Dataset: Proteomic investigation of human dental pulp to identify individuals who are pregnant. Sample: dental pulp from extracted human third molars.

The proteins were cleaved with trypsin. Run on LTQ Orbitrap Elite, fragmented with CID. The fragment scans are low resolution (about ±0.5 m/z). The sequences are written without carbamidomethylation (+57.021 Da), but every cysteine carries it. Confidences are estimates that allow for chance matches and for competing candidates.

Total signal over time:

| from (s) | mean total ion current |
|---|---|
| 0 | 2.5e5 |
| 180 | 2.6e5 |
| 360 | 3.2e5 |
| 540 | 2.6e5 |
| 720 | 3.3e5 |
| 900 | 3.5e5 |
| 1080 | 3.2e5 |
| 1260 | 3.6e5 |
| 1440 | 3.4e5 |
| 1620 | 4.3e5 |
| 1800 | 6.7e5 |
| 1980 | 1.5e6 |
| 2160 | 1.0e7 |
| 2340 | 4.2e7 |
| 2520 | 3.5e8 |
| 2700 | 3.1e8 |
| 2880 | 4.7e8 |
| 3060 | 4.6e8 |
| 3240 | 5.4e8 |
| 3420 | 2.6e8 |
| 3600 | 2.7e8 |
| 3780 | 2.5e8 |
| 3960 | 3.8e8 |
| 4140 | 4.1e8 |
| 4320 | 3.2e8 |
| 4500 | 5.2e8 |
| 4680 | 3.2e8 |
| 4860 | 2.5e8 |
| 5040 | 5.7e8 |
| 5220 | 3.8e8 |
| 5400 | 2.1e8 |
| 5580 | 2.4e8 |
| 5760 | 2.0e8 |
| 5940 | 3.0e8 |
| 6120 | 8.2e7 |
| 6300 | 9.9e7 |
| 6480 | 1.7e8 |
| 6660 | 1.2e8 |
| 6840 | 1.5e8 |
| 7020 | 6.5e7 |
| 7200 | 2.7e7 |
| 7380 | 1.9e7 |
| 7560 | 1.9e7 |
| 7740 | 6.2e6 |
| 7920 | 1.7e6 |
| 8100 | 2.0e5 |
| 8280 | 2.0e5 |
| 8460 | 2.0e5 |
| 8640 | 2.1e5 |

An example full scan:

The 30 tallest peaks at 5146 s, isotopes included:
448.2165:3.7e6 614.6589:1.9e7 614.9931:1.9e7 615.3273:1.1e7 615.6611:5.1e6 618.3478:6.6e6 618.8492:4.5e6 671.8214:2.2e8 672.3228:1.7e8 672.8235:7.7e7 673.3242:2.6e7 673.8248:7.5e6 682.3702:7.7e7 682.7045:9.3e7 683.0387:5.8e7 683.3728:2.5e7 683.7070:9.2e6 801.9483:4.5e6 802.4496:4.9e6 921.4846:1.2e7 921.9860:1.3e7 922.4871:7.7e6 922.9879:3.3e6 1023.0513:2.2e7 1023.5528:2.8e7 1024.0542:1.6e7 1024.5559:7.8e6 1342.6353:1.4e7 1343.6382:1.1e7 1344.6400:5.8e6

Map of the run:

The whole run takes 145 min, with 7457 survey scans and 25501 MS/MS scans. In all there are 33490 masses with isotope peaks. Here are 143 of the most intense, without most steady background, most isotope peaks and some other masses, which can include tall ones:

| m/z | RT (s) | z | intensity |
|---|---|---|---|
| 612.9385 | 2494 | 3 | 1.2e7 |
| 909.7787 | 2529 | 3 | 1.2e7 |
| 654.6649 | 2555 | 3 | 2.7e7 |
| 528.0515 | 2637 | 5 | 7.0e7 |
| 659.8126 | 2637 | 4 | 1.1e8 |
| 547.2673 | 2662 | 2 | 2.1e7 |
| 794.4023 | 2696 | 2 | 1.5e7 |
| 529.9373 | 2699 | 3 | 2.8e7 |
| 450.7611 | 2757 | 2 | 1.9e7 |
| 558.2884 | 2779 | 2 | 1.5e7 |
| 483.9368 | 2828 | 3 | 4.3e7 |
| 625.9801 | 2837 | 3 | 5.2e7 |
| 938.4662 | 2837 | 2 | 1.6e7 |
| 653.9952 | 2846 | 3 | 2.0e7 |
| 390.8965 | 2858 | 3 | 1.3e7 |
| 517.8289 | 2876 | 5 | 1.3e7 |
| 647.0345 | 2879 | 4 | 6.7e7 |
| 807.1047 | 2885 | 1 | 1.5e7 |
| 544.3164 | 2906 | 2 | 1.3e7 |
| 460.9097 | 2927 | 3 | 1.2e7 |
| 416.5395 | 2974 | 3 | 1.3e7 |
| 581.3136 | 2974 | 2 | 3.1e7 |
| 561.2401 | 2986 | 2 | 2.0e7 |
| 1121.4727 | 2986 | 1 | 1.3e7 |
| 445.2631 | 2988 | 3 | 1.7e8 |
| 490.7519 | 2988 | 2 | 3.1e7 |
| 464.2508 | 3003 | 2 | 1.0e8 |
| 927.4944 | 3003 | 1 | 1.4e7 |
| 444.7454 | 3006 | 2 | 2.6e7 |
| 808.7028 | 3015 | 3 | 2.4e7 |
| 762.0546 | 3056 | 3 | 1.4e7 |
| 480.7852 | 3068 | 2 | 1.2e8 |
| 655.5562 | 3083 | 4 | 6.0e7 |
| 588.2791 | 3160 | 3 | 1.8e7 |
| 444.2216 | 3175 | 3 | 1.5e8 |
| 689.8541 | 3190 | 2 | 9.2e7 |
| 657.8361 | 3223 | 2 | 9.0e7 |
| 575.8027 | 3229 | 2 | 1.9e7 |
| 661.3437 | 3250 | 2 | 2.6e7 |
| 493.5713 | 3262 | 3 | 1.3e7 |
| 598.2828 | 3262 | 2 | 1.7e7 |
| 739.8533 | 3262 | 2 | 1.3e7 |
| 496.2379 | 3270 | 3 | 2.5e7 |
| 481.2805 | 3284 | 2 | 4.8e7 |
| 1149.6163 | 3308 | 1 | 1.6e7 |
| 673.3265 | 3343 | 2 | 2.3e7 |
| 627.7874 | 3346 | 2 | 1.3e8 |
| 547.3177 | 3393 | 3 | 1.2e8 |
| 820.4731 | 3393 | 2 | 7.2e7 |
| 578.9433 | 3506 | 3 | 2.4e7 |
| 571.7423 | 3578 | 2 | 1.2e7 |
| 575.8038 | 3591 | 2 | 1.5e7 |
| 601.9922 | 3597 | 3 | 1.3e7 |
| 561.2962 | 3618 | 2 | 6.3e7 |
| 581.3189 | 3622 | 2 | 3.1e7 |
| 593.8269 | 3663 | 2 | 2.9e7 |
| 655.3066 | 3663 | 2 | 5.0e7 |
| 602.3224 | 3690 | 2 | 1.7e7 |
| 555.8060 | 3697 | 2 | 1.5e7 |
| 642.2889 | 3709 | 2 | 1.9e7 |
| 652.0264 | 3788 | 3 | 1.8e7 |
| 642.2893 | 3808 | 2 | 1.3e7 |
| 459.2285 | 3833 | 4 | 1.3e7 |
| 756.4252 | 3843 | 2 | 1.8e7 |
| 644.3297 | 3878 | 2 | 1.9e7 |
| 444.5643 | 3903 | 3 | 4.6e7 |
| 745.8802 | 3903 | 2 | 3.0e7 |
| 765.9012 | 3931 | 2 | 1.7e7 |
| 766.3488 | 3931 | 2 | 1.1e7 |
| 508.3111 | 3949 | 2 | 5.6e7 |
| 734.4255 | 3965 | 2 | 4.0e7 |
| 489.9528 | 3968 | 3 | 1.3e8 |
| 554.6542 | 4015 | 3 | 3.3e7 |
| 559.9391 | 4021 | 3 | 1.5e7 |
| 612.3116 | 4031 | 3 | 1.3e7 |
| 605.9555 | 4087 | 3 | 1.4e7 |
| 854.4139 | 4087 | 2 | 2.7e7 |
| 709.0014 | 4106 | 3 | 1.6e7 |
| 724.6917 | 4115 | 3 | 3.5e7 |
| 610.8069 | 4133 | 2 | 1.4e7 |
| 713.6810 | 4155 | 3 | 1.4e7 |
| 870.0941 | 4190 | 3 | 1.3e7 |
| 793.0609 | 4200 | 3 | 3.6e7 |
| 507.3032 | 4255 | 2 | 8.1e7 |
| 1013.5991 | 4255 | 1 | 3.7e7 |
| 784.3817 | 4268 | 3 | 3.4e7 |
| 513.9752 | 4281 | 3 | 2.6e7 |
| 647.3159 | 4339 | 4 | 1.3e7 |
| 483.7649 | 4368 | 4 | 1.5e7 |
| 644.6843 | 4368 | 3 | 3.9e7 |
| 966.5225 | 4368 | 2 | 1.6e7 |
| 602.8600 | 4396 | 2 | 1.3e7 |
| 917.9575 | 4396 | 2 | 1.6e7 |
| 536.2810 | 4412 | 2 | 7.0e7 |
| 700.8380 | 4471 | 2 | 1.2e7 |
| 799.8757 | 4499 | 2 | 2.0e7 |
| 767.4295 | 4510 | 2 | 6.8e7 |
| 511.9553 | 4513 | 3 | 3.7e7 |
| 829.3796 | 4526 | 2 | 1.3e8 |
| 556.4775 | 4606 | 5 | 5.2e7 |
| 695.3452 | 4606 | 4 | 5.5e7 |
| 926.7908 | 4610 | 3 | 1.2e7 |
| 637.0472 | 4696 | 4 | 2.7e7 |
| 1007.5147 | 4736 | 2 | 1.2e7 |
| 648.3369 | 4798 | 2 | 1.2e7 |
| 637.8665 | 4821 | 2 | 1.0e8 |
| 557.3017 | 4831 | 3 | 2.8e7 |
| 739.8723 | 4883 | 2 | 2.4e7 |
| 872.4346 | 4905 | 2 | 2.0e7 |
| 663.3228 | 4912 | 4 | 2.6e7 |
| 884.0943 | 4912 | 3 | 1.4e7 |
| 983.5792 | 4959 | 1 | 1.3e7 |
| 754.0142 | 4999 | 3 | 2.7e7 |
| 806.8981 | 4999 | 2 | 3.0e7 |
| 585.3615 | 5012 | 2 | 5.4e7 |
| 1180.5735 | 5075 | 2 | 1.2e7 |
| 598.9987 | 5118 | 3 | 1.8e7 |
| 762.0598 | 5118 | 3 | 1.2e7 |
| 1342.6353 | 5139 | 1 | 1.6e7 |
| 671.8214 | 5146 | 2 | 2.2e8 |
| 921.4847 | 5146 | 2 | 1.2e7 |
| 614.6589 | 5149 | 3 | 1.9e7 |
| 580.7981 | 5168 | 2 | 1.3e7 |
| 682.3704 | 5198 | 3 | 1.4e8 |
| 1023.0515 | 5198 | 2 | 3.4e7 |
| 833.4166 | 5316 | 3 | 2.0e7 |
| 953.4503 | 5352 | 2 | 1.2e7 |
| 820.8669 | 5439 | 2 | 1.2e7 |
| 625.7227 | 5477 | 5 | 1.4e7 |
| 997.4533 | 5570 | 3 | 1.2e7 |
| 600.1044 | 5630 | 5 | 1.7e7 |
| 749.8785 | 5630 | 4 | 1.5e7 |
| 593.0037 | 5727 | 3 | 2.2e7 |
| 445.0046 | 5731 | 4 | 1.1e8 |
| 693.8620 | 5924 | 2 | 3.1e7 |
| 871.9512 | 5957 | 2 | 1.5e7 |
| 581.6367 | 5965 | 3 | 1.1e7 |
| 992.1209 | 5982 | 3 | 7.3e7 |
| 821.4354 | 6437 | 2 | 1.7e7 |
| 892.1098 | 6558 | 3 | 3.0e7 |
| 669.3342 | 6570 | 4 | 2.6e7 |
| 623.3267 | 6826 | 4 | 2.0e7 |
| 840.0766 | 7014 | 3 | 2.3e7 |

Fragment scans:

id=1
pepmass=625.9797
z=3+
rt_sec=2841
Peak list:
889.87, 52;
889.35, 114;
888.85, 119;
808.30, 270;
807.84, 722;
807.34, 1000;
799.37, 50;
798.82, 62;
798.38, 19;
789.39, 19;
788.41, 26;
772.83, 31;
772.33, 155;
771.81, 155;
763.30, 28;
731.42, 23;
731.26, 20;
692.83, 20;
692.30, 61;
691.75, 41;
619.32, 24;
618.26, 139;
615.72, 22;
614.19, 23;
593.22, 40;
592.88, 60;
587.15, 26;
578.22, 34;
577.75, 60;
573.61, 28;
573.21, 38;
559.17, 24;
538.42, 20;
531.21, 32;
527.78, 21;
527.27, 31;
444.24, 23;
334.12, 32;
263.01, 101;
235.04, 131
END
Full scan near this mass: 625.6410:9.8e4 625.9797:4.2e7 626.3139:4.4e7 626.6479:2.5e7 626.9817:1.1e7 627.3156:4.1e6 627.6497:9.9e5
Assignments: 235.04 a2, 263.01 b2, 334.12 b3, 444.24 y4, 527.27 y10++, 531.21 y5, 573.21 b10++, 577.75 y11++, 618.26 y6, 619.32 y6 iso1, 691.75 y13++, 731.42 y7, 772.33 y14++, 788.41 y8, 807.34 y15++, 888.85 y16++
Peptide: VYACEVTHQGLSSPVTK (confidence 0.99)
From: Immunoglobulin kappa light chain (P0DOX7) (or a close relative)

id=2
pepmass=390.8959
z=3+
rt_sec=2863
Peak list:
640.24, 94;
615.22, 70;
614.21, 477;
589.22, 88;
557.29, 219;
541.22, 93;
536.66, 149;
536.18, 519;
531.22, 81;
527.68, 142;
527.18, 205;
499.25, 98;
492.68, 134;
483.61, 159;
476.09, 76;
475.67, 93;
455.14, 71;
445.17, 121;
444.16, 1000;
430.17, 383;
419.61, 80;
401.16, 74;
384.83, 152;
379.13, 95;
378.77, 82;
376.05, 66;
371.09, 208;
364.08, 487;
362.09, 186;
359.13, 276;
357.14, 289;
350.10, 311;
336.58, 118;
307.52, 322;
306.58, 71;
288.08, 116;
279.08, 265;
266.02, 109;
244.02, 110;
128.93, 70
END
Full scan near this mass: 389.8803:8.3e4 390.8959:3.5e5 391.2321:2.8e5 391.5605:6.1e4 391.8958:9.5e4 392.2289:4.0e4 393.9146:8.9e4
Assignments: 128.93 y1-H2O, 244.02 y2, 279.08 y5++, 307.52 b6++, 336.58 y6++, 357.14 y3, 364.08 b7++, 384.83 parent-H2O+++, 444.16 y4, 445.17 y4 iso1, 455.14 b9-H2O++, 499.25 b5, 536.18 y10++, 557.29 y5, 614.21 b6, 615.22 b6 iso1
Peptide: VKGDVDISLPK (confidence 0.98)
From: Neuroblast differentiation-associated protein AHNAK (AHNAK, Q09666)

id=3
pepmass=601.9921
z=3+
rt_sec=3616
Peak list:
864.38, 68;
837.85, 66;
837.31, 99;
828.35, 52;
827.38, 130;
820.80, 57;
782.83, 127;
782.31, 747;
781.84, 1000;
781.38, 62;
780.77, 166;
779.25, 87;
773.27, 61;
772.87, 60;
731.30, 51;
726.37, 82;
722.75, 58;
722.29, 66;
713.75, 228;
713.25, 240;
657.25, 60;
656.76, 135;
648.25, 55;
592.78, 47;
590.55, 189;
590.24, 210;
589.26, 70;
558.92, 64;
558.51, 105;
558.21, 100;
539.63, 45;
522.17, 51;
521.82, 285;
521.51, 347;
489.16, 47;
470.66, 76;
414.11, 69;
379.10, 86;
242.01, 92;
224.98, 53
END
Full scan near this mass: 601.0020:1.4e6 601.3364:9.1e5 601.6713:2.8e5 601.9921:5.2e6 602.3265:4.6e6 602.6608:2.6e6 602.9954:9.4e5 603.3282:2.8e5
Assignments: 224.98 b2-NH3, 242.01 b2, 379.10 b3, 414.11 y7++, 470.66 y8++, 489.16 b8++, 521.51 y13+++, 539.63 b9++, 589.26 y5, 592.78 y10++, 656.76 y11++ or b11-H2O++, 713.25 y12++ or b12-H2O++, 722.29 b12++, 726.37 y6, 772.87 y13-H2O++, 779.25 b13++, 781.84 y13++, 827.38 y7, 828.35 y7 iso1, 837.31 y14-NH3++ or y14-H2O++, 864.38 b7
Peptide: LQHLENELTHDIITK (confidence 0.99)
From: Alpha-1-antitrypsin (SERPINA1, P01009)

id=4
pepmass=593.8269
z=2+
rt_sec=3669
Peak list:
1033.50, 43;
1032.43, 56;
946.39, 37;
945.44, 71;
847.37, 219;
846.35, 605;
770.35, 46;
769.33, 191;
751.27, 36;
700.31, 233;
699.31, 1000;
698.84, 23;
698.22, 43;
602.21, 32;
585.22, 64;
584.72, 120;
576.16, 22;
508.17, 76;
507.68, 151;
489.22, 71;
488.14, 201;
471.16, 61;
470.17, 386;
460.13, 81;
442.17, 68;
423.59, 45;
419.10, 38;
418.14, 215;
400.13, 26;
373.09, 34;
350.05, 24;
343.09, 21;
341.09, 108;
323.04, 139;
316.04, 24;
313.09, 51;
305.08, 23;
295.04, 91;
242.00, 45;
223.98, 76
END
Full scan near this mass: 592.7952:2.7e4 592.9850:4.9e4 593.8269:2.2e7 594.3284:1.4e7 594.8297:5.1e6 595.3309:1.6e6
Assignments: 223.98 b3-H2O, 242.00 b3, 313.09 a4, 323.04 b4-H2O, 341.09 b4, 400.13 y4-H2O, 418.14 y4, 419.10 y4 iso1, 423.59 y8++, 460.13 a5, 470.17 b5-H2O, 488.14 b5, 489.22 y5, 507.68 y10-H2O++, 584.72 parent-H2O++, 602.21 y6, 698.22 b7, 699.31 y7, 700.31 y7 iso1, 751.27 b8-H2O, 769.33 b8, 770.35 b8 iso1, 846.35 y8, 847.37 y8 iso1, 945.44 y9, 946.39 y9 iso1, 1032.43 y10, 1033.50 y10 iso1
Peptide: GPSVFPLAPSSK (confidence 0.99)
From: Immunoglobulin gamma-1 heavy chain (P0DOX5) (or a close relative)

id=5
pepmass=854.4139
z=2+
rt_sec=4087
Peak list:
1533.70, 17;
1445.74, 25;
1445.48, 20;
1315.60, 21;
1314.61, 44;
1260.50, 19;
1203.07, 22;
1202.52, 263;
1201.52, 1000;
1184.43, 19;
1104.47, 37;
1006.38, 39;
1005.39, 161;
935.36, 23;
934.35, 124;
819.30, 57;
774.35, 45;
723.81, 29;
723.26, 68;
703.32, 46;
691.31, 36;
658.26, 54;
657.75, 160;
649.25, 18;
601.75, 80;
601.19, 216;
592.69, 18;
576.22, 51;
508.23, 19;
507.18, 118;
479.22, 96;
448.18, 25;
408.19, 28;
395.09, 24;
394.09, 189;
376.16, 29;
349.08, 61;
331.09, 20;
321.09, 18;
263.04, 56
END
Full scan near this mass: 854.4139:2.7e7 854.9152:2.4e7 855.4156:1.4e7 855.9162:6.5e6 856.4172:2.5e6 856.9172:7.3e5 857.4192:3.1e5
Assignments: 263.04 b2, 376.16 b3-H2O, 394.09 b3, 395.09 b3 iso1, 448.18 y3, 479.22 a4, 507.18 b4, 508.23 b4 iso1, 601.19 y10++, 657.75 y11++, 691.31 y5, 703.32 b6, 723.26 y12++, 774.35 b7, 819.30 y6, 934.35 y7, 935.36 y7 iso1, 1005.39 y8, 1006.38 y8 iso1, 1201.52 y10, 1202.52 y10 iso1, 1260.50 b11, 1314.61 y11, 1315.60 y11 iso1, 1445.74 y12, 1533.70 b13
Peptide: YVMLPVADQDQCIR (confidence 0.99)
From: Haptoglobin (HP, P00738)

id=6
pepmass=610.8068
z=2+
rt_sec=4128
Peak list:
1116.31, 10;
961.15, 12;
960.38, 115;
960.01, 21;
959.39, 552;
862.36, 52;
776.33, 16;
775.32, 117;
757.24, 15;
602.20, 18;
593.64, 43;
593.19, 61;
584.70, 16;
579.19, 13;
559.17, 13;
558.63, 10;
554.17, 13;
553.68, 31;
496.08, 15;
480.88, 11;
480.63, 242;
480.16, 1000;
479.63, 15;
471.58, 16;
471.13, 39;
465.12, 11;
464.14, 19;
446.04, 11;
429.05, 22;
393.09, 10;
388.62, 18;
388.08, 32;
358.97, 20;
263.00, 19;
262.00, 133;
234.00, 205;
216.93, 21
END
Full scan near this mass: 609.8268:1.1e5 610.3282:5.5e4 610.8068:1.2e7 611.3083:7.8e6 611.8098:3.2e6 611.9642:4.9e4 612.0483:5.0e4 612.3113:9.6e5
Assignments: 234.00 a2, 262.00 b2, 388.08 y7++, 393.09 y3, 429.05 b4-NH3, 464.14 y4, 471.13 y9-H2O++, 480.16 y9++, 553.68 y10++, 775.32 y7, 776.33 y7 iso1, 862.36 y8, 959.39 y9
Peptide: NFPSPVDAAFR (confidence 0.99)
From: Hemopexin (HPX, P02790)

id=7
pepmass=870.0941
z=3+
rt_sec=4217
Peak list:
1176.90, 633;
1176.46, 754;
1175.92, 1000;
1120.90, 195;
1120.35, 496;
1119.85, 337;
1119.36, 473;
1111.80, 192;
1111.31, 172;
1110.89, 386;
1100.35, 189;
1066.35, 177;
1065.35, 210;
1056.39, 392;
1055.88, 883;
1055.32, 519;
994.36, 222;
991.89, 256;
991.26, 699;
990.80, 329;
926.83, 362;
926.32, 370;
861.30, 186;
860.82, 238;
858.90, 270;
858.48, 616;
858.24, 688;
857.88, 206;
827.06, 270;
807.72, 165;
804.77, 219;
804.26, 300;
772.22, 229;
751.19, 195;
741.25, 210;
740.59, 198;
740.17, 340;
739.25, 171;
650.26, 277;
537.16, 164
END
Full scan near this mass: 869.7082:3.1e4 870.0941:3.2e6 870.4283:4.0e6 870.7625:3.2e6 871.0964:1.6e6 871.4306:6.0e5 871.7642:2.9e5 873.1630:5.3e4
Assignments: 537.16 y4, 650.26 y5, 739.25 b6-H2O, 740.17 y12++, 751.19 y6, 772.22 b12++, 804.26 y13++, 807.72 b13++, 860.82 y14++, 926.32 y15++, 991.26 y16++, 994.36 y8, 1055.88 y17++, 1065.35 y9, 1066.35 y9 iso1, 1100.35 b18++, 1119.36 y18++, 1175.92 y19++
Peptide: EKLQEEMLQREEAENTLQSFR (confidence 0.99)
From: Vimentin (VIM, P08670)

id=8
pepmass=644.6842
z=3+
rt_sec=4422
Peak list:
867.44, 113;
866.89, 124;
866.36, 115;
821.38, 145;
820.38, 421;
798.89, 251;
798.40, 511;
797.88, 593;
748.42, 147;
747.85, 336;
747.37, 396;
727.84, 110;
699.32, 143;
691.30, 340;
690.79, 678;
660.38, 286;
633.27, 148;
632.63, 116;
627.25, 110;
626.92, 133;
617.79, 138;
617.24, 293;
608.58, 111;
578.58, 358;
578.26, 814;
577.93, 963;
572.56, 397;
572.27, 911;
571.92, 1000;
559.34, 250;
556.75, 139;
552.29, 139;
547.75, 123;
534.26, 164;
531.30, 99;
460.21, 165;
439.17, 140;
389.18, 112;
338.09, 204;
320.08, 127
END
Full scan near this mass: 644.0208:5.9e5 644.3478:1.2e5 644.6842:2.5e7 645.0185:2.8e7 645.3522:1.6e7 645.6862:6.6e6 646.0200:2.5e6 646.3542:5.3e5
Assignments: 320.08 b3-H2O, 338.09 b3, 389.18 y3, 439.17 b4, 460.21 y4, 531.30 y9++, 534.26 b5-H2O, 547.75 b10-H2O++, 552.29 b5, 556.75 b10++, 559.34 y5, 577.93 y15+++, 617.24 y11++, 660.38 y6, 690.79 y12++, 699.32 b6, 727.84 b13-H2O++, 747.37 y13++, 797.88 y14++, 820.38 y7, 821.38 y7 iso1, 866.89 y15++
Peptide: SLHTLFGDKLCTVATLR (confidence 0.99)
From: Albumin (ALB, P02768)

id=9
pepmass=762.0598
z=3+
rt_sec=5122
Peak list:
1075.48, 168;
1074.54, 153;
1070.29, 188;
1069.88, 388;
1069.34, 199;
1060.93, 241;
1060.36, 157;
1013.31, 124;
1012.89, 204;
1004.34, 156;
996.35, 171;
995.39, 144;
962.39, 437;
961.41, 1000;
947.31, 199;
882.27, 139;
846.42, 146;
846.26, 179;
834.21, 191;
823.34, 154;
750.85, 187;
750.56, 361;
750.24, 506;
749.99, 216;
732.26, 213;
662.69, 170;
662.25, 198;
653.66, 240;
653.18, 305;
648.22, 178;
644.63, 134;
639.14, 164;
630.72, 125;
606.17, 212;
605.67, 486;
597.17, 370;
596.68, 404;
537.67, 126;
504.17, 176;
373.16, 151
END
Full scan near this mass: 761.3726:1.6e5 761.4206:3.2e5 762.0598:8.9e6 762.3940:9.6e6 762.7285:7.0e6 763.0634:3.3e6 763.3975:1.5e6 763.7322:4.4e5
Assignments: 373.16 y3, 504.17 y4, 537.67 y9++, 596.68 b11-H2O++, 605.67 b11++, 648.22 a6, 653.18 y17+++ or b12-H2O++, 662.25 b12++, 732.26 y6, 823.34 b7, 834.21 b15++, 846.26 y7, 947.31 b17-H2O++, 961.41 y8, 962.39 y8 iso1, 995.39 b9, 1012.89 b18++, 1060.36 b19-H2O++, 1069.88 b19++, 1074.54 y9
Peptide: IITHPNFN[Deamidated]GNTLDNDIMLIK (confidence 0.80); IITHPN[Deamidated]FNGNTLDNDIMLIK (confidence 0.05); IITHPNFNGN[Deamidated]TLDNDIMLIK (confidence 0.05)
These differ only in where the modification sits.
From: Trypsin (P00761, Sus scrofa), a common contaminant

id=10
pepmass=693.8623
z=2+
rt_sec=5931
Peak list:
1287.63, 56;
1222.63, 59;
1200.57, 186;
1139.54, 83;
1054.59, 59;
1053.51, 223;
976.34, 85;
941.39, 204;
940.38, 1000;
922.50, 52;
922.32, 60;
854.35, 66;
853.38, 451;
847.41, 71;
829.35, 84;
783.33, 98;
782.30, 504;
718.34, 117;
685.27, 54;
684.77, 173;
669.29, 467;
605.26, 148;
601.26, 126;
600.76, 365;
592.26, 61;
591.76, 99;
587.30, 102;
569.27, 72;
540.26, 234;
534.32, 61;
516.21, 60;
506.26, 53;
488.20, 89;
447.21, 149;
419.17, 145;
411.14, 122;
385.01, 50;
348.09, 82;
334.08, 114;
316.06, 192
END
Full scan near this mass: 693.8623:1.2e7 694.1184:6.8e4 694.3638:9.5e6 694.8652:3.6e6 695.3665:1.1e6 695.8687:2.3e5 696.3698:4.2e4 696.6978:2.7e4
Assignments: 316.06 b3-H2O, 334.08 b3, 411.14 y3, 419.17 a4, 447.21 b4, 506.26 a5, 516.21 b5-H2O, 534.32 b5, 540.26 y4, 587.30 b6-H2O, 591.76 y10-H2O++, 600.76 y10++, 605.26 b6, 669.29 y5, 684.77 parent-H2O++, 718.34 b7, 782.30 y6, 783.33 y6 iso1, 829.35 b8-H2O, 847.41 b8, 853.38 y7, 854.35 y7 iso1, 922.32 y8-H2O, 940.38 y8, 941.39 y8 iso1, 976.34 b9, 1053.51 y9, 1054.59 y9 iso1, 1139.54 b10, 1200.57 y10, 1222.63 b11-H2O, 1287.63 y11
Peptide: VSFLSALEEYTK (confidence 0.99)
From: Apolipoprotein A-I (APOA1, P02647)

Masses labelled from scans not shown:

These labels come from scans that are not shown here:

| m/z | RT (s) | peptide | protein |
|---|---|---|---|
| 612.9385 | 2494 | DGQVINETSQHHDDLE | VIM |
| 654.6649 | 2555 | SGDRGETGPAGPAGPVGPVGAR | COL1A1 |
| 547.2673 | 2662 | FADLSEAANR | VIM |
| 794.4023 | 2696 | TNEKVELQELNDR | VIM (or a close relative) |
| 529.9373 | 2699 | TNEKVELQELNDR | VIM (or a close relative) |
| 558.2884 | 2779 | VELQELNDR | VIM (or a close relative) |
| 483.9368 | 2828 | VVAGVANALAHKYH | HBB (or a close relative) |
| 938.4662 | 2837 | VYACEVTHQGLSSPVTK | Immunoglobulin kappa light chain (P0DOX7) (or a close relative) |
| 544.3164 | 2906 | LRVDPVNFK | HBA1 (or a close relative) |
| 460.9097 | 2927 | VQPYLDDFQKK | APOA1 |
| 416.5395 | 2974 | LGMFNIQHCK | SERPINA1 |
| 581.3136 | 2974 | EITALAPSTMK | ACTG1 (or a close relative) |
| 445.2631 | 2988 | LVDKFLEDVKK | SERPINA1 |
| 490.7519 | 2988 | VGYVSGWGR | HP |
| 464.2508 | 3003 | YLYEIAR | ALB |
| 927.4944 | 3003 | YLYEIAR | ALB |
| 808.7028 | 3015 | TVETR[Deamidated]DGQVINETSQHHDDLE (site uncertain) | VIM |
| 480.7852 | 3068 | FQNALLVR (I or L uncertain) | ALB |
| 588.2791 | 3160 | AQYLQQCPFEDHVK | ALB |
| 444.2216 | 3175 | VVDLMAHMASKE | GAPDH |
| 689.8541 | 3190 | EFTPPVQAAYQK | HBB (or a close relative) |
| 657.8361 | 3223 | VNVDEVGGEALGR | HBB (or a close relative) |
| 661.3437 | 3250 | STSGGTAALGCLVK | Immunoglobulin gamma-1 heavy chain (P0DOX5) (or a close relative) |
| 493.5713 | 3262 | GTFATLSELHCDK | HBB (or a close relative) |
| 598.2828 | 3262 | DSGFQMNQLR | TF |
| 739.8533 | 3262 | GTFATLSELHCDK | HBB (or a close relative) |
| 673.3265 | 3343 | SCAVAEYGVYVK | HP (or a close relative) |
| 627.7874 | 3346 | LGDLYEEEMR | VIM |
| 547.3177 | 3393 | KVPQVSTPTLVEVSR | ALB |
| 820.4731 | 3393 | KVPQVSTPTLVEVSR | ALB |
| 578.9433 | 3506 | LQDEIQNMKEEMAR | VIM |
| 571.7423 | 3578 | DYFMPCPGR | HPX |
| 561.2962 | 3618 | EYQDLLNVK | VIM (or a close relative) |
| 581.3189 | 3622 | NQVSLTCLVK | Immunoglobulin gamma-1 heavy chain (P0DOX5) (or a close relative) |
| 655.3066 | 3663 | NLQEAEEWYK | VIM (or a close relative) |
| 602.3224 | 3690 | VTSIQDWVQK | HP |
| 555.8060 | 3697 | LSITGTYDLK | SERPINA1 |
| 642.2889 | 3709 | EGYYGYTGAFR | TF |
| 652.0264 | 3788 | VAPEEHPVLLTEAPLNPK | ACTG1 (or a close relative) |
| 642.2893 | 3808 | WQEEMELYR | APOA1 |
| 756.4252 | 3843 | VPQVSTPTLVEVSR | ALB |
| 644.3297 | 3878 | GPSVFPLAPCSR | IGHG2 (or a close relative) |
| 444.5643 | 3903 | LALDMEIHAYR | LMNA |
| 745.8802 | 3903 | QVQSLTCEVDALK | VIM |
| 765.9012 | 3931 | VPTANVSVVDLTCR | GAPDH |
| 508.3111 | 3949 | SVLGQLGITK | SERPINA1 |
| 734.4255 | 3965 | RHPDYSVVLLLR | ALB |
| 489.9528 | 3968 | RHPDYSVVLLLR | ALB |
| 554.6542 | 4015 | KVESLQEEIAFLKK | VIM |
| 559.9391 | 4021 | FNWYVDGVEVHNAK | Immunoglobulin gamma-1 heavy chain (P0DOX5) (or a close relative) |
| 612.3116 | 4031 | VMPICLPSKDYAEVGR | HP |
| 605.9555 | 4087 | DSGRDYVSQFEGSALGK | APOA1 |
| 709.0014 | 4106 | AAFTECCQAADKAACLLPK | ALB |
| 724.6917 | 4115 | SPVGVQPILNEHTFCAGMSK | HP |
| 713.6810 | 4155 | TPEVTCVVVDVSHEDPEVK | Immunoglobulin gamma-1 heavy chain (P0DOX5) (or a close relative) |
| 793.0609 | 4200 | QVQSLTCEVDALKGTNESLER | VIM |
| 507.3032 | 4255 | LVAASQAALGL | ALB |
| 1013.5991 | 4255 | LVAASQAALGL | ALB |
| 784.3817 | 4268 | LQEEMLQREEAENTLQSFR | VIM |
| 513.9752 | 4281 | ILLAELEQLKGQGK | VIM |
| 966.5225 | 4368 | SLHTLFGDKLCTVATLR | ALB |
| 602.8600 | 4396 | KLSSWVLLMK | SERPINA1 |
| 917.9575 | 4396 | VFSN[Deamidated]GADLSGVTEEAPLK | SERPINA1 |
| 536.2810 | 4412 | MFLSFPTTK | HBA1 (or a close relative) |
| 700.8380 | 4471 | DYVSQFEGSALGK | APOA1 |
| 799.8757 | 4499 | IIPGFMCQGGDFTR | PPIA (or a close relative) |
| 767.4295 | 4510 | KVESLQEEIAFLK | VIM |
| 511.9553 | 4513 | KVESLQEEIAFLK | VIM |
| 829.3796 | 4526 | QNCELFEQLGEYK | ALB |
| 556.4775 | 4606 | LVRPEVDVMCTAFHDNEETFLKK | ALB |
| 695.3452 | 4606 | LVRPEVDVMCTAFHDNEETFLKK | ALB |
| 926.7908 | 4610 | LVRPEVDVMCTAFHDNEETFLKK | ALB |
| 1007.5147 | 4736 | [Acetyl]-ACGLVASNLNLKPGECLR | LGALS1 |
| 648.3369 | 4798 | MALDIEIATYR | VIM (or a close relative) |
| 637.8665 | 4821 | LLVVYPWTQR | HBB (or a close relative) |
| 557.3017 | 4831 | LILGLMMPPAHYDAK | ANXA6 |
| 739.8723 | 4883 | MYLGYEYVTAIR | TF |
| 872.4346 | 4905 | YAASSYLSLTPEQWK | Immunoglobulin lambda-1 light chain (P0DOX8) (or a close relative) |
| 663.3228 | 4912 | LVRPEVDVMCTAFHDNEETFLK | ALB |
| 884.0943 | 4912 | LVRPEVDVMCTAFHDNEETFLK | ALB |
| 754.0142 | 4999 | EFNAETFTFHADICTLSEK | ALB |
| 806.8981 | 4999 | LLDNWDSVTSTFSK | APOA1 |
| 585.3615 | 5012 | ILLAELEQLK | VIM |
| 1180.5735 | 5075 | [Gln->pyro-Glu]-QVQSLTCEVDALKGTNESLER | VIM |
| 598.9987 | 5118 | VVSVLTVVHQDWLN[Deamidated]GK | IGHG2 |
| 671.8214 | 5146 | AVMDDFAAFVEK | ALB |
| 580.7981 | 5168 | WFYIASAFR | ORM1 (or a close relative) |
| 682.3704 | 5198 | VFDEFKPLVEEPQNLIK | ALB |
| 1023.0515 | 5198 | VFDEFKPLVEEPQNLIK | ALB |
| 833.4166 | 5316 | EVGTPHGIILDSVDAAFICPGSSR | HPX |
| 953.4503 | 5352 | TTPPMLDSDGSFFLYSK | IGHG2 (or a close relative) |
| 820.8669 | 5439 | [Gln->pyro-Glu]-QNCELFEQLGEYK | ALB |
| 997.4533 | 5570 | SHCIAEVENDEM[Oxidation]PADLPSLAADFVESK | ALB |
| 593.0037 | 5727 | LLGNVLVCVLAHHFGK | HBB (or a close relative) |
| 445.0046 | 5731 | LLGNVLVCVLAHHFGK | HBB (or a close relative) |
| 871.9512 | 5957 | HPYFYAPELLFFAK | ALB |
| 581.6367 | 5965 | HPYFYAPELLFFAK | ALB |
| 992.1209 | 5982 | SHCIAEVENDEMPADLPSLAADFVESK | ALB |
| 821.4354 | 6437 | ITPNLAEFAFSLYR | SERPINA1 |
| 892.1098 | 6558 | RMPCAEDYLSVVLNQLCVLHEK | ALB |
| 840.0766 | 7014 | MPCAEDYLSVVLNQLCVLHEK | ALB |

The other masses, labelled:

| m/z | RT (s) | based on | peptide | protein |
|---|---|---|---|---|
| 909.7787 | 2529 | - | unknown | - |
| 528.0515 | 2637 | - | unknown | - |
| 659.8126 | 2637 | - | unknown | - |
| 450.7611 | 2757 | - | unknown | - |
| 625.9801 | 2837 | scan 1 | VYACEVTHQGLSSPVTK | Immunoglobulin kappa light chain (P0DOX7) (or a close relative) |
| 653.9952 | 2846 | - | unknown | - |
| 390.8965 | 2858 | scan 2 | VKGDVDISLPK | AHNAK |
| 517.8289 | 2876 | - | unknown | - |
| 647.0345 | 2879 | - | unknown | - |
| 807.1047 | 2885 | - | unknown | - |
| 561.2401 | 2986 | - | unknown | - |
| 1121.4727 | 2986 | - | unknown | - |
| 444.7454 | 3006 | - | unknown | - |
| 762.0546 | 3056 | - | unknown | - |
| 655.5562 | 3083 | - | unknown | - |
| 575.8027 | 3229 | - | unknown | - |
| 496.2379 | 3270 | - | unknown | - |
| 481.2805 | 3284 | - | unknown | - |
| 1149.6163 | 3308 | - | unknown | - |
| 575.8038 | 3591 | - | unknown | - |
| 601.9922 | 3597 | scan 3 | LQHLENELTHDIITK | SERPINA1 |
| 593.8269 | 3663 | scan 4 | GPSVFPLAPSSK | Immunoglobulin gamma-1 heavy chain (P0DOX5) (or a close relative) |
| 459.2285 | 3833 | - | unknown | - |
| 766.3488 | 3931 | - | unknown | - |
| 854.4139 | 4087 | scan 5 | YVMLPVADQDQCIR | HP |
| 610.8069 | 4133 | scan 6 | NFPSPVDAAFR | HPX |
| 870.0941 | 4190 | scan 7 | EKLQEEMLQREEAENTLQSFR | VIM |
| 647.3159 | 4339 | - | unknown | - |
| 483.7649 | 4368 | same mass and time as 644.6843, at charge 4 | SLHTLFGDKLCTVATLR | ALB |
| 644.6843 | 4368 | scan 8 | SLHTLFGDKLCTVATLR | ALB |
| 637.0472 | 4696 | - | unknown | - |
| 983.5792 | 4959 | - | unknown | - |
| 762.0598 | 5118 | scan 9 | IITHPNFN[Deamidated]GNTLDNDIMLIK (site uncertain) | Trypsin (P00761) of Sus scrofa, a contaminant |
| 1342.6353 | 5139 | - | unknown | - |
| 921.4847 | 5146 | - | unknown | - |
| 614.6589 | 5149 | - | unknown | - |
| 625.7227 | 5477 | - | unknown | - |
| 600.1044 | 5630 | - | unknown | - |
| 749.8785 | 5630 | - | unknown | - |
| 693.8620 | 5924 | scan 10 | VSFLSALEEYTK | APOA1 |
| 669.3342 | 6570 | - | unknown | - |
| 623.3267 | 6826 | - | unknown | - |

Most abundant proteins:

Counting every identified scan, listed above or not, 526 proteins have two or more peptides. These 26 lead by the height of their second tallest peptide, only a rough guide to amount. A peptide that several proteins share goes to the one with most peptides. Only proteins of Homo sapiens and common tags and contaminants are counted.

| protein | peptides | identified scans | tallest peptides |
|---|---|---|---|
| Albumin (ALB, P02768) | 105 | 3123 | 2.5e8 2.2e8 1.4e8 |
| Hemoglobin subunit beta (HBB, P68871) | 14 | 244 | 1.0e8 9.2e7 9.0e7 |
| Vimentin (VIM, P08670) | 63 | 803 | 1.3e8 6.8e7 6.3e7 |
| Alpha-1-antitrypsin (SERPINA1, P01009) | 24 | 268 | 1.7e8 5.6e7 1.7e7 |
| Hemoglobin subunit alpha (HBA1, P69905) | 8 | 105 | 7.0e7 4.2e7 1.8e7 |
| Haptoglobin (HP, P00738) | 18 | 134 | 3.5e7 3.1e7 2.7e7 |
| Apolipoprotein A-I (APOA1, P02647) | 25 | 138 | 3.1e7 3.0e7 1.4e7 |
| Immunoglobulin gamma-1 heavy chain (P0DOX5) | 20 | 221 | 3.1e7 2.9e7 2.6e7 |
| Serotransferrin (TF, P02787) | 47 | 256 | 2.4e7 2.2e7 1.9e7 |
| Actin, cytoplasmic 2 (ACTG1, P63261) | 21 | 186 | 3.1e7 1.8e7 1.8e7 |
| Immunoglobulin heavy constant gamma 2 (IGHG2, P01859) | 10 | 120 | 1.9e7 1.8e7 1.2e7 |
| Glyceraldehyde-3-phosphate dehydrogenase (GAPDH, P04406) | 17 | 101 | 1.5e8 1.7e7 1.0e7 |
| Hemopexin (HPX, P02790) | 26 | 144 | 2.0e7 1.4e7 1.3e7 |
| Alpha-1-acid glycoprotein 1 (ORM1, P02763) | 10 | 38 | 1.3e7 1.1e7 6.6e6 |
| Neuroblast differentiation-associated protein AHNAK (AHNAK, Q09666) | 118 | 216 | 1.3e7 9.7e6 3.9e6 |
| Immunoglobulin kappa light chain (P0DOX7) | 10 | 153 | 5.2e7 8.7e6 8.3e6 |
| Tubulin alpha-1A chain (TUBA1A, Q71U36) (or a close relative) | 30 | 186 | 1.1e7 8.5e6 7.1e6 |
| Histone H2B type 3-B (H2BC26, Q8N257) (or a close relative) | 4 | 39 | 2.1e7 8.3e6 3.1e6 |
| Galectin-1 (LGALS1, P09382) | 9 | 84 | 1.2e7 8.0e6 7.5e6 |
| Peptidyl-prolyl cis-trans isomerase A (PPIA, P62937) | 10 | 55 | 2.0e7 7.5e6 3.7e6 |
| Acyl-CoA-binding protein (DBI, P07108) | 7 | 29 | 1.1e7 7.5e6 2.5e6 |
| Histone H4 (H4C1, P62805) | 8 | 25 | 7.6e6 7.5e6 6.2e6 |
| Tubulin beta chain (TUBB, P07437) | 29 | 218 | 8.9e6 6.8e6 6.7e6 |
| Trypsin (P00761, Sus scrofa), a common contaminant | 2 | 24 | 1.2e7 6.6e6 |
| Prelamin-A/C (LMNA, P02545) | 19 | 64 | 4.6e7 6.1e6 3.8e6 |
| Collagen alpha-1(I) chain (COL1A1, P02452) | 20 | 87 | 2.7e7 5.9e6 3.9e6 |

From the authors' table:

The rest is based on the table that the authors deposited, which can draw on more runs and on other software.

## Protein composition of human dental pulp from extracted third molars (1 to 290 of 870)

Dental pulp is the soft connective tissue inside a tooth. It carries blood vessels and nerves and is lined by odontoblasts, the cells that lay down dentine. Pulp was removed from freeze-dried third molars extracted during clinical treatment from postpartum women and controls. The aim was to see whether proteins circulating in the blood, including pregnancy-specific ones, are trapped in the pulp.

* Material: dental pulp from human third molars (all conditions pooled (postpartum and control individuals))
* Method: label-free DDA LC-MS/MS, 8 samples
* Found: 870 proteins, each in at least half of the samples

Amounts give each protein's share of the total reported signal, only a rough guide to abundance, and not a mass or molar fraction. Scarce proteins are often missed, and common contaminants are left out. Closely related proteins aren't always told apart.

* Albumin (ALB)	18%
* Vimentin (VIM)	5.1%
* Serotransferrin (TF)	4.1%
* Glyceraldehyde-3-phosphate dehydrogenase (GAPDH)	3.4%
* Tenascin (TNC)	2.6%
* Hemoglobin subunit beta (HBB)	2.2%
* Actin, cytoplasmic 2 (ACTG1)	2.1%
* Immunoglobulin heavy constant gamma 1 (IGHG1)	1.7%
* Apolipoprotein A-I (APOA1)	1.6%
* Hemoglobin subunit alpha (HBA1)	1.5%
* Immunoglobulin kappa constant (IGKC)	1.4%
* Hemopexin (HPX)	1.3%
* Alpha-1-antitrypsin (SERPINA1)	1.3%
* Neuroblast differentiation-associated protein AHNAK (AHNAK)	1.2%
* Nestin (NES)	1.2%
* Histone H4 (H4C1)	1.2%
* Annexin A2 (ANXA2/ANXA2P2)	1.1%
* Tubulin alpha-1B chain (TUBA1B/TUBA4A)	1%
* Galectin-1 (LGALS1)	0.94%
* Immunoglobulin heavy constant gamma 2 (IGHG2)	0.9%
* Tubulin beta-4B chain (TUBB4B)	0.89%
* Filamin-A (FLNA)	0.88%
* Transforming growth factor-beta-induced protein ig-h3 (TGFBI)	0.87%
* Peptidyl-prolyl cis-trans isomerase A (PPIA)	0.85%
* Alpha-1-acid glycoprotein 1 (ORM1)	0.75%
* Annexin A5 (ANXA5)	0.71%
* Transthyretin (TTR)	0.67%
* Haptoglobin (HP)	0.65%
* Alpha-enolase (ENO1)	0.62%
* Histone H2A type 1-J (H2AC14/H2AC12/H2AJ/…)	0.6%
* Tropomyosin alpha-1 chain (TPM1)	0.6%
* Clusterin (CLU)	0.58%
* Triosephosphate isomerase (TPI1)	0.56%
* Vitamin D-binding protein (GC)	0.55%
* ATP synthase F(1) complex subunit beta, mitochondrial (ATP5F1B)	0.54%
* Complement C3 (C3)	0.52%
* Annexin A1 (ANXA1)	0.52%
* Beta-actin-like protein 2 (ACTBL2)	0.5%
* Phosphoglycerate kinase 1 (PGK1)	0.49%
* Prelamin-A/C (LMNA)	0.48%
* Immunoglobulin lambda constant 3 (IGLC3/IGLC2/IGLC6/…)	0.47%
* Annexin A6 (ANXA6)	0.47%
* Collagen alpha-1(I) chain (COL1A1)	0.45%
* Histone H2B type 3-B (H2BC26/H2BC21/H2BC3/…)	0.44%
* Peroxiredoxin-1 (PRDX1)	0.39%
* Lumican (LUM)	0.37%
* Pyruvate kinase PKM (PKM)	0.37%
* Tubulin beta chain (TUBB)	0.36%
* Gelsolin (GSN)	0.36%
* Alpha-2-HS-glycoprotein (AHSG)	0.34%
* Glutathione S-transferase P (GSTP1)	0.34%
* Phosphatidylethanolamine-binding protein 1 (PEBP1)	0.33%
* Acyl-CoA-binding protein (DBI)	0.33%
* Parkinson disease protein 7 (PARK7)	0.32%
* Hemoglobin subunit delta (HBD)	0.32%
* Beta-2-glycoprotein 1 (APOH)	0.32%
* Heat shock 70 kDa protein 1B (HSPA1B/HSPA1A)	0.31%
* Elongation factor 1-alpha 1 (EEF1A1/EEF1A1P5/EEF1A2)	0.31%
* Cofilin-1 (CFL1)	0.31%
* Mimecan (OGN)	0.31%
* Inter-alpha-trypsin inhibitor heavy chain H2 (ITIH2)	0.3%
* A-kinase anchor protein 12 (AKAP12)	0.29%
* Myosin-9 (MYH9)	0.27%
* Plectin (PLEC)	0.26%
* Biglycan (BGN)	0.25%
* Microtubule-associated protein 1B (MAP1B)	0.25%
* Filamin-B (FLNB)	0.25%
* Ceruloplasmin (CP)	0.25%
* Dihydropyrimidinase-related protein 2 (DPYSL2)	0.25%
* Protein S100-A10 (S100A10)	0.24%
* ATP synthase F(1) complex subunit alpha, mitochondrial (ATP5F1A)	0.24%
* Apolipoprotein A-IV (APOA4)	0.24%
* Calmodulin-3 (CALM3/CALM2/CALM1)	0.23%
* Alpha-1-antichymotrypsin (SERPINA3)	0.22%
* Antithrombin-III (SERPINC1)	0.21%
* Fructose-bisphosphate aldolase A (ALDOA)	0.21%
* Collagen alpha-3(VI) chain (COL6A3)	0.21%
* Endoplasmin (HSP90B1)	0.2%
* Tubulin beta-8 chain (TUBB8)	0.2%
* Protein disulfide-isomerase A3 (PDIA3)	0.2%
* Fibrillin-1 (FBN1)	0.2%
* Alpha-actinin-4 (ACTN4)	0.2%
* Heat shock protein beta-1 (HSPB1)	0.19%
* Alpha-1B-glycoprotein (A1BG)	0.19%
* BTB/POZ domain-containing protein KCTD12 (KCTD12)	0.19%
* 14-3-3 protein zeta/delta (YWHAZ)	0.19%
* Superoxide dismutase [Cu-Zn] (SOD1)	0.19%
* Heat shock protein HSP 90-alpha (HSP90AA1)	0.19%
* Thymosin beta-4 (TMSB4X)	0.19%
* Plasminogen (PLG)	0.18%
* Histone H2B type 1-L (H2BC13/H2BC14/H2BC15/…)	0.18%
* Scinderin (SCIN)	0.17%
* Tropomyosin alpha-4 chain (TPM4)	0.17%
* Transgelin-2 (TAGLN2)	0.17%
* Myosin light polypeptide 6 (MYL6)	0.17%
* Vitronectin (VTN)	0.17%
* Immunoglobulin heavy constant alpha 1 (IGHA1)	0.17%
* Macrophage migration inhibitory factor (MIF)	0.17%
* Cellular retinoic acid-binding protein 1 (CRABP1)	0.17%
* Histone H1.4 (H1-4)	0.16%
* Spectrin alpha chain, non-erythrocytic 1 (SPTAN1)	0.16%
* Heat shock cognate 71 kDa protein (HSPA8)	0.16%
* Kininogen-1 (KNG1)	0.16%
* Tubulin beta-2B chain (TUBB2B)	0.15%
* 14-3-3 protein epsilon (YWHAE)	0.15%
* Prothrombin (F2)	0.15%
* Phosphoglycerate mutase 1 (PGAM1)	0.14%
* Myosin-10 (MYH10)	0.14%
* Rho GDP-dissociation inhibitor 1 (ARHGDIA)	0.14%
* Endoplasmic reticulum chaperone BiP (HSPA5)	0.14%
* Calreticulin (CALR)	0.13%
* 60 kDa heat shock protein, mitochondrial (HSPD1)	0.13%
* Glutathione peroxidase 3 (GPX3)	0.13%
* Moesin (MSN)	0.13%
* Heterogeneous nuclear ribonucleoproteins A2/B1 (HNRNPA2B1)	0.13%
* Pentraxin-related protein PTX3 (PTX3)	0.13%
* Spectrin beta chain, non-erythrocytic 1 (SPTBN1)	0.13%
* Fibrinogen gamma chain (FGG)	0.12%
* Lactoylglutathione lyase (GLO1)	0.12%
* Tropomyosin alpha-3 chain (TPM3)	0.12%
* Decorin (DCN)	0.12%
* Peroxiredoxin-6 (PRDX6)	0.12%
* Cytosol aminopeptidase (LAP3)	0.12%
* Heterogeneous nuclear ribonucleoprotein K (HNRNPK)	0.12%
* Asporin (ASPN)	0.11%
* Profilin-1 (PFN1)	0.11%
* Aldehyde dehydrogenase 1A1 (ALDH1A1)	0.11%
* Microtubule-associated protein 4 (MAP4)	0.11%
* Glutathione S-transferase Mu 2 (GSTM2)	0.11%
* Alpha-1-acid glycoprotein 2 (ORM2)	0.1%
* Fibrinogen beta chain (FGB)	0.1%
* WD repeat-containing protein 1 (WDR1)	0.1%
* Zinc-alpha-2-glycoprotein (AZGP1)	0.098%
* Myelin protein P0 (MPZ)	0.096%
* Myosin regulatory light chain 12A (MYL12A/MYL12B)	0.096%
* Lamin-B2 (LMNB2)	0.095%
* Carbonic anhydrase 1 (CA1)	0.095%
* Alpha-actinin-1 (ACTN1)	0.095%
* Guanine nucleotide-binding protein G(I)/G(S)/G(T) subunit beta-1 (GNB1)	0.094%
* Dermatopontin (DPT)	0.093%
* Malate dehydrogenase, mitochondrial (MDH2)	0.093%
* Glutamate dehydrogenase 1, mitochondrial (GLUD1/GLUD2)	0.09%
* Complement factor H (CFH)	0.09%
* Vinculin (VCL)	0.088%
* Fibronectin (FN1)	0.088%
* Rab GDP dissociation inhibitor alpha (GDI1)	0.087%
* EMILIN-1 (EMILIN1)	0.086%
* L-lactate dehydrogenase A chain (LDHA)	0.085%
* Clathrin heavy chain 1 (CLTC)	0.084%
* Histidine-rich glycoprotein (HRG)	0.083%
* Talin-1 (TLN1)	0.081%
* 10 kDa heat shock protein, mitochondrial (HSPE1)	0.081%
* Heterogeneous nuclear ribonucleoprotein A3 (HNRNPA3)	0.08%
* Alpha-crystallin B chain (CRYAB)	0.079%
* Protein disulfide-isomerase (P4HB)	0.078%
* Peroxiredoxin-2 (PRDX2)	0.078%
* Neutral alpha-glucosidase AB (GANAB)	0.078%
* Periostin (POSTN)	0.077%
* Heterogeneous nuclear ribonucleoprotein D0 (HNRNPD)	0.074%
* Immunoglobulin kappa variable 2-30 (IGKV2-30/IGKV2D-30)	0.073%
* Transitional endoplasmic reticulum ATPase (VCP)	0.073%
* Thioredoxin (TXN)	0.071%
* Angiotensinogen (AGT)	0.068%
* Trifunctional enzyme subunit alpha, mitochondrial (HADHA)	0.068%
* Heat shock protein HSP 90-beta (HSP90AB1)	0.067%
* Ribonuclease inhibitor (RNH1)	0.066%
* Prolargin (PRELP)	0.065%
* Inter-alpha-trypsin inhibitor heavy chain H1 (ITIH1)	0.063%
* Nucleolin (NCL)	0.063%
* Septin-2 (SEPTIN2)	0.063%
* Flavin reductase (NADPH) (BLVRB)	0.062%
* Synaptic vesicle membrane protein VAT-1 homolog (VAT1)	0.061%
* Carbonic anhydrase 2 (CA2)	0.061%
* Glycogen phosphorylase, liver form (PYGL)	0.061%
* Cathepsin D (CTSD)	0.06%
* Apolipoprotein A-II (APOA2)	0.06%
* Pleiotrophin (PTN)	0.06%
* Alpha-2-macroglobulin (A2M)	0.059%
* Galectin-3 (LGALS3)	0.059%
* Guanine nucleotide-binding protein G(I)/G(S)/G(T) subunit beta-2 (GNB2)	0.059%
* Tubulin alpha-1A chain (TUBA1A/TUBA3D/TUBA3C/…)	0.059%
* Plastin-3 (PLS3)	0.058%
* Protein AMBP (AMBP)	0.058%
* Peroxiredoxin-5, mitochondrial (PRDX5)	0.057%
* Nucleoside diphosphate kinase B (NME2/NME1)	0.057%
* Protein disulfide-isomerase A6 (PDIA6)	0.056%
* Actin-related protein 3 (ACTR3)	0.056%
* Glutathione S-transferase Mu 3 (GSTM3)	0.055%
* Malate dehydrogenase, cytoplasmic (MDH1)	0.055%
* EMILIN-2 (EMILIN2)	0.055%
* Versican core protein (VCAN)	0.055%
* Glucose-6-phosphate isomerase (GPI)	0.054%
* S-formylglutathione hydrolase (ESD)	0.054%
* Small ribosomal subunit protein uS2 (RPSA/RPSA2)	0.054%
* Alpha-aminoadipic semialdehyde dehydrogenase (ALDH7A1)	0.053%
* Peptidyl-prolyl cis-trans isomerase B (PPIB)	0.053%
* Complement factor B (CFB)	0.053%
* Cystatin-B (CSTB)	0.053%
* Core histone macro-H2A.1 (MACROH2A1)	0.053%
* High mobility group protein B1 (HMGB1)	0.053%
* Inositol-3-phosphate synthase 1 (ISYNA1)	0.052%
* 4-trimethylaminobutyraldehyde dehydrogenase (ALDH9A1)	0.052%
* Peripherin (PRPH)	0.051%
* Heterogeneous nuclear ribonucleoproteins C1/C2 (HNRNPC)	0.051%
* Adenylyl cyclase-associated protein 1 (CAP1)	0.051%
* Heterogeneous nuclear ribonucleoprotein A1 (HNRNPA1/HNRNPA1L3/HNRNPA1L2)	0.051%
* Large ribosomal subunit protein P2 (RPLP2)	0.051%
* Sorcin (SRI)	0.05%
* Collagen alpha-2(I) chain (COL1A2)	0.05%
* F-actin-capping protein subunit alpha-2 (CAPZA2)	0.05%
* L-lactate dehydrogenase B chain (LDHB)	0.05%
* Very long-chain specific acyl-CoA dehydrogenase, mitochondrial (ACADVL)	0.05%
* Retinol-binding protein 4 (RBP4)	0.049%
* Chloride intracellular channel protein 1 (CLIC1)	0.049%
* Collagen alpha-1(VI) chain (COL6A1)	0.049%
* Hsc70-interacting protein (ST13/ST13P5/ST13P4)	0.048%
* Dihydropteridine reductase (QDPR)	0.048%
* Sodium/potassium-transporting ATPase subunit alpha-1 (ATP1A1)	0.048%
* Small ribosomal subunit protein RACK1 (RACK1)	0.048%
* Histone H3.3 (H3-3A/H3C15/H3-4)	0.048%, seen in 5 of 8
* Olfactomedin-like protein 1 (OLFML1)	0.047%
* Olfactomedin-like protein 3 (OLFML3)	0.046%
* Barrier-to-autointegration factor (BANF1)	0.046%
* Prosaposin (PSAP)	0.046%
* Guanine nucleotide-binding protein G(i) subunit alpha-2 (GNAI2)	0.046%
* Protein S100-A13 (S100A13)	0.046%
* Calponin-3 (CNN3)	0.045%
* Complement C4-A (C4A)	0.044%
* Non-selective voltage-gated ion channel VDAC1 (VDAC1)	0.044%
* Poly(rC)-binding protein 1 (PCBP1)	0.044%
* Heterogeneous nuclear ribonucleoprotein U (HNRNPU)	0.044%
* Methanethiol oxidase (SELENBP1)	0.043%
* Immunoglobulin kappa variable 4-1 (IGKV4-1)	0.042%
* Transforming protein RhoA (RHOA)	0.042%
* Actin, alpha skeletal muscle (ACTA1/ACTC1/ACTG2/…)	0.042%
* Calnexin (CANX)	0.042%
* 14-3-3 protein theta (YWHAQ)	0.042%
* Creatine kinase B-type (CKB)	0.041%
* Inter-alpha-trypsin inhibitor heavy chain H4 (ITIH4)	0.041%
* Gamma-enolase (ENO2)	0.041%
* Heterogeneous nuclear ribonucleoprotein L (HNRNPL)	0.04%
* Quinone oxidoreductase (CRYZ)	0.04%
* Fascin (FSCN1)	0.04%
* Pigment epithelium-derived factor (SERPINF1)	0.04%
* Serpin H1 (SERPINH1)	0.039%
* Eukaryotic initiation factor 4A-II (EIF4A2)	0.039%
* Aldo-keto reductase family 1 member B1 (AKR1B1)	0.039%
* Destrin (DSTN)	0.039%
* Proteasome activator complex subunit 1 (PSME1)	0.039%
* Putative hydrolase DDAH2 (DDAH2)	0.039%
* Translationally-controlled tumor protein (TPT1)	0.038%
* Four and a half LIM domains protein 1 (FHL1)	0.037%
* Cytosolic non-specific dipeptidase (CNDP2)	0.037%
* N-acetylmuramoyl-L-alanine amidase (PGLYRP2)	0.036%
* Heterogeneous nuclear ribonucleoprotein H (HNRNPH1)	0.036%
* PDZ and LIM domain protein 1 (PDLIM1)	0.036%
* Serine/threonine-protein phosphatase CPPED1 (CPPED1)	0.036%
* Plasma protease C1 inhibitor (SERPING1)	0.035%
* Myotrophin (MTPN)	0.035%
* Superoxide dismutase [Mn], mitochondrial (SOD2)	0.035%
* Coactosin-like protein (COTL1)	0.035%
* Transketolase (TKT)	0.035%
* Adipogenesis regulatory factor (ADIRF)	0.035%
* Ubiquitin-ribosomal protein eS31 fusion protein (RPS27A/UBC)	0.034%
* Histone H1.2 (H1-2/H1-3)	0.034%
* ADP-ribosylation factor 3 (ARF3/ARF1)	0.034%
* Calpain-2 catalytic subunit (CAPN2)	0.034%
* Protein NDRG1 (NDRG1)	0.034%
* Splicing factor, proline- and glutamine-rich (SFPQ)	0.034%
* F-actin-capping protein subunit beta (CAPZB)	0.033%
* Calponin-2 (CNN2)	0.033%
* Prohibitin 1 (PHB1)	0.033%
* Fructose-bisphosphate aldolase C (ALDOC)	0.032%
* Immunoglobulin heavy constant gamma 3 (IGHG3)	0.032%
* Corticosteroid-binding globulin (SERPINA6)	0.032%
* 14-3-3 protein beta/alpha (YWHAB)	0.032%
* Calpain small subunit 1 (CAPNS1)	0.032%
* Glutathione hydrolase 5 proenzyme (GGT5)	0.032%
* Adapter SH3BGRL (SH3BGRL)	0.032%
* Non-selective voltage-gated ion channel VDAC2 (VDAC2)	0.032%
* Aldo-keto reductase family 1 member A1 (AKR1A1)	0.032%
* Septin-11 (SEPTIN11)	0.031%
* Serpin B6 (SERPINB6)	0.031%
* Tropomyosin beta chain (TPM2)	0.031%
* Thioredoxin-dependent peroxide reductase, mitochondrial (PRDX3)	0.031%
* 3-hydroxyacyl-CoA dehydrogenase type-2 (HSD17B10)	0.031%
* Dynactin subunit 2 (DCTN2)	0.031%
* SH3 domain-binding glutamic acid-rich-like protein 3 (SH3BGRL3)	0.03%
* Alcohol dehydrogenase class-3 (ADH5)	0.03%
* Nuclear transport factor 2 (NUTF2)	0.03%

Plasma proteins are prominent, including albumin, serotransferrin, hemopexin, alpha-1-antitrypsin, immunoglobulins and hemoglobin, which reflects the well-vascularised tissue and the blood it retains. Alongside them are mesenchymal and matrix proteins such as vimentin, tenascin, TGFBI, collagen I and lumican. Nestin, which odontoblasts express, is also among the more abundant proteins. The values are shares of total protein intensity, not absolute amounts. The eight samples come from seven individuals, so they are not all independent.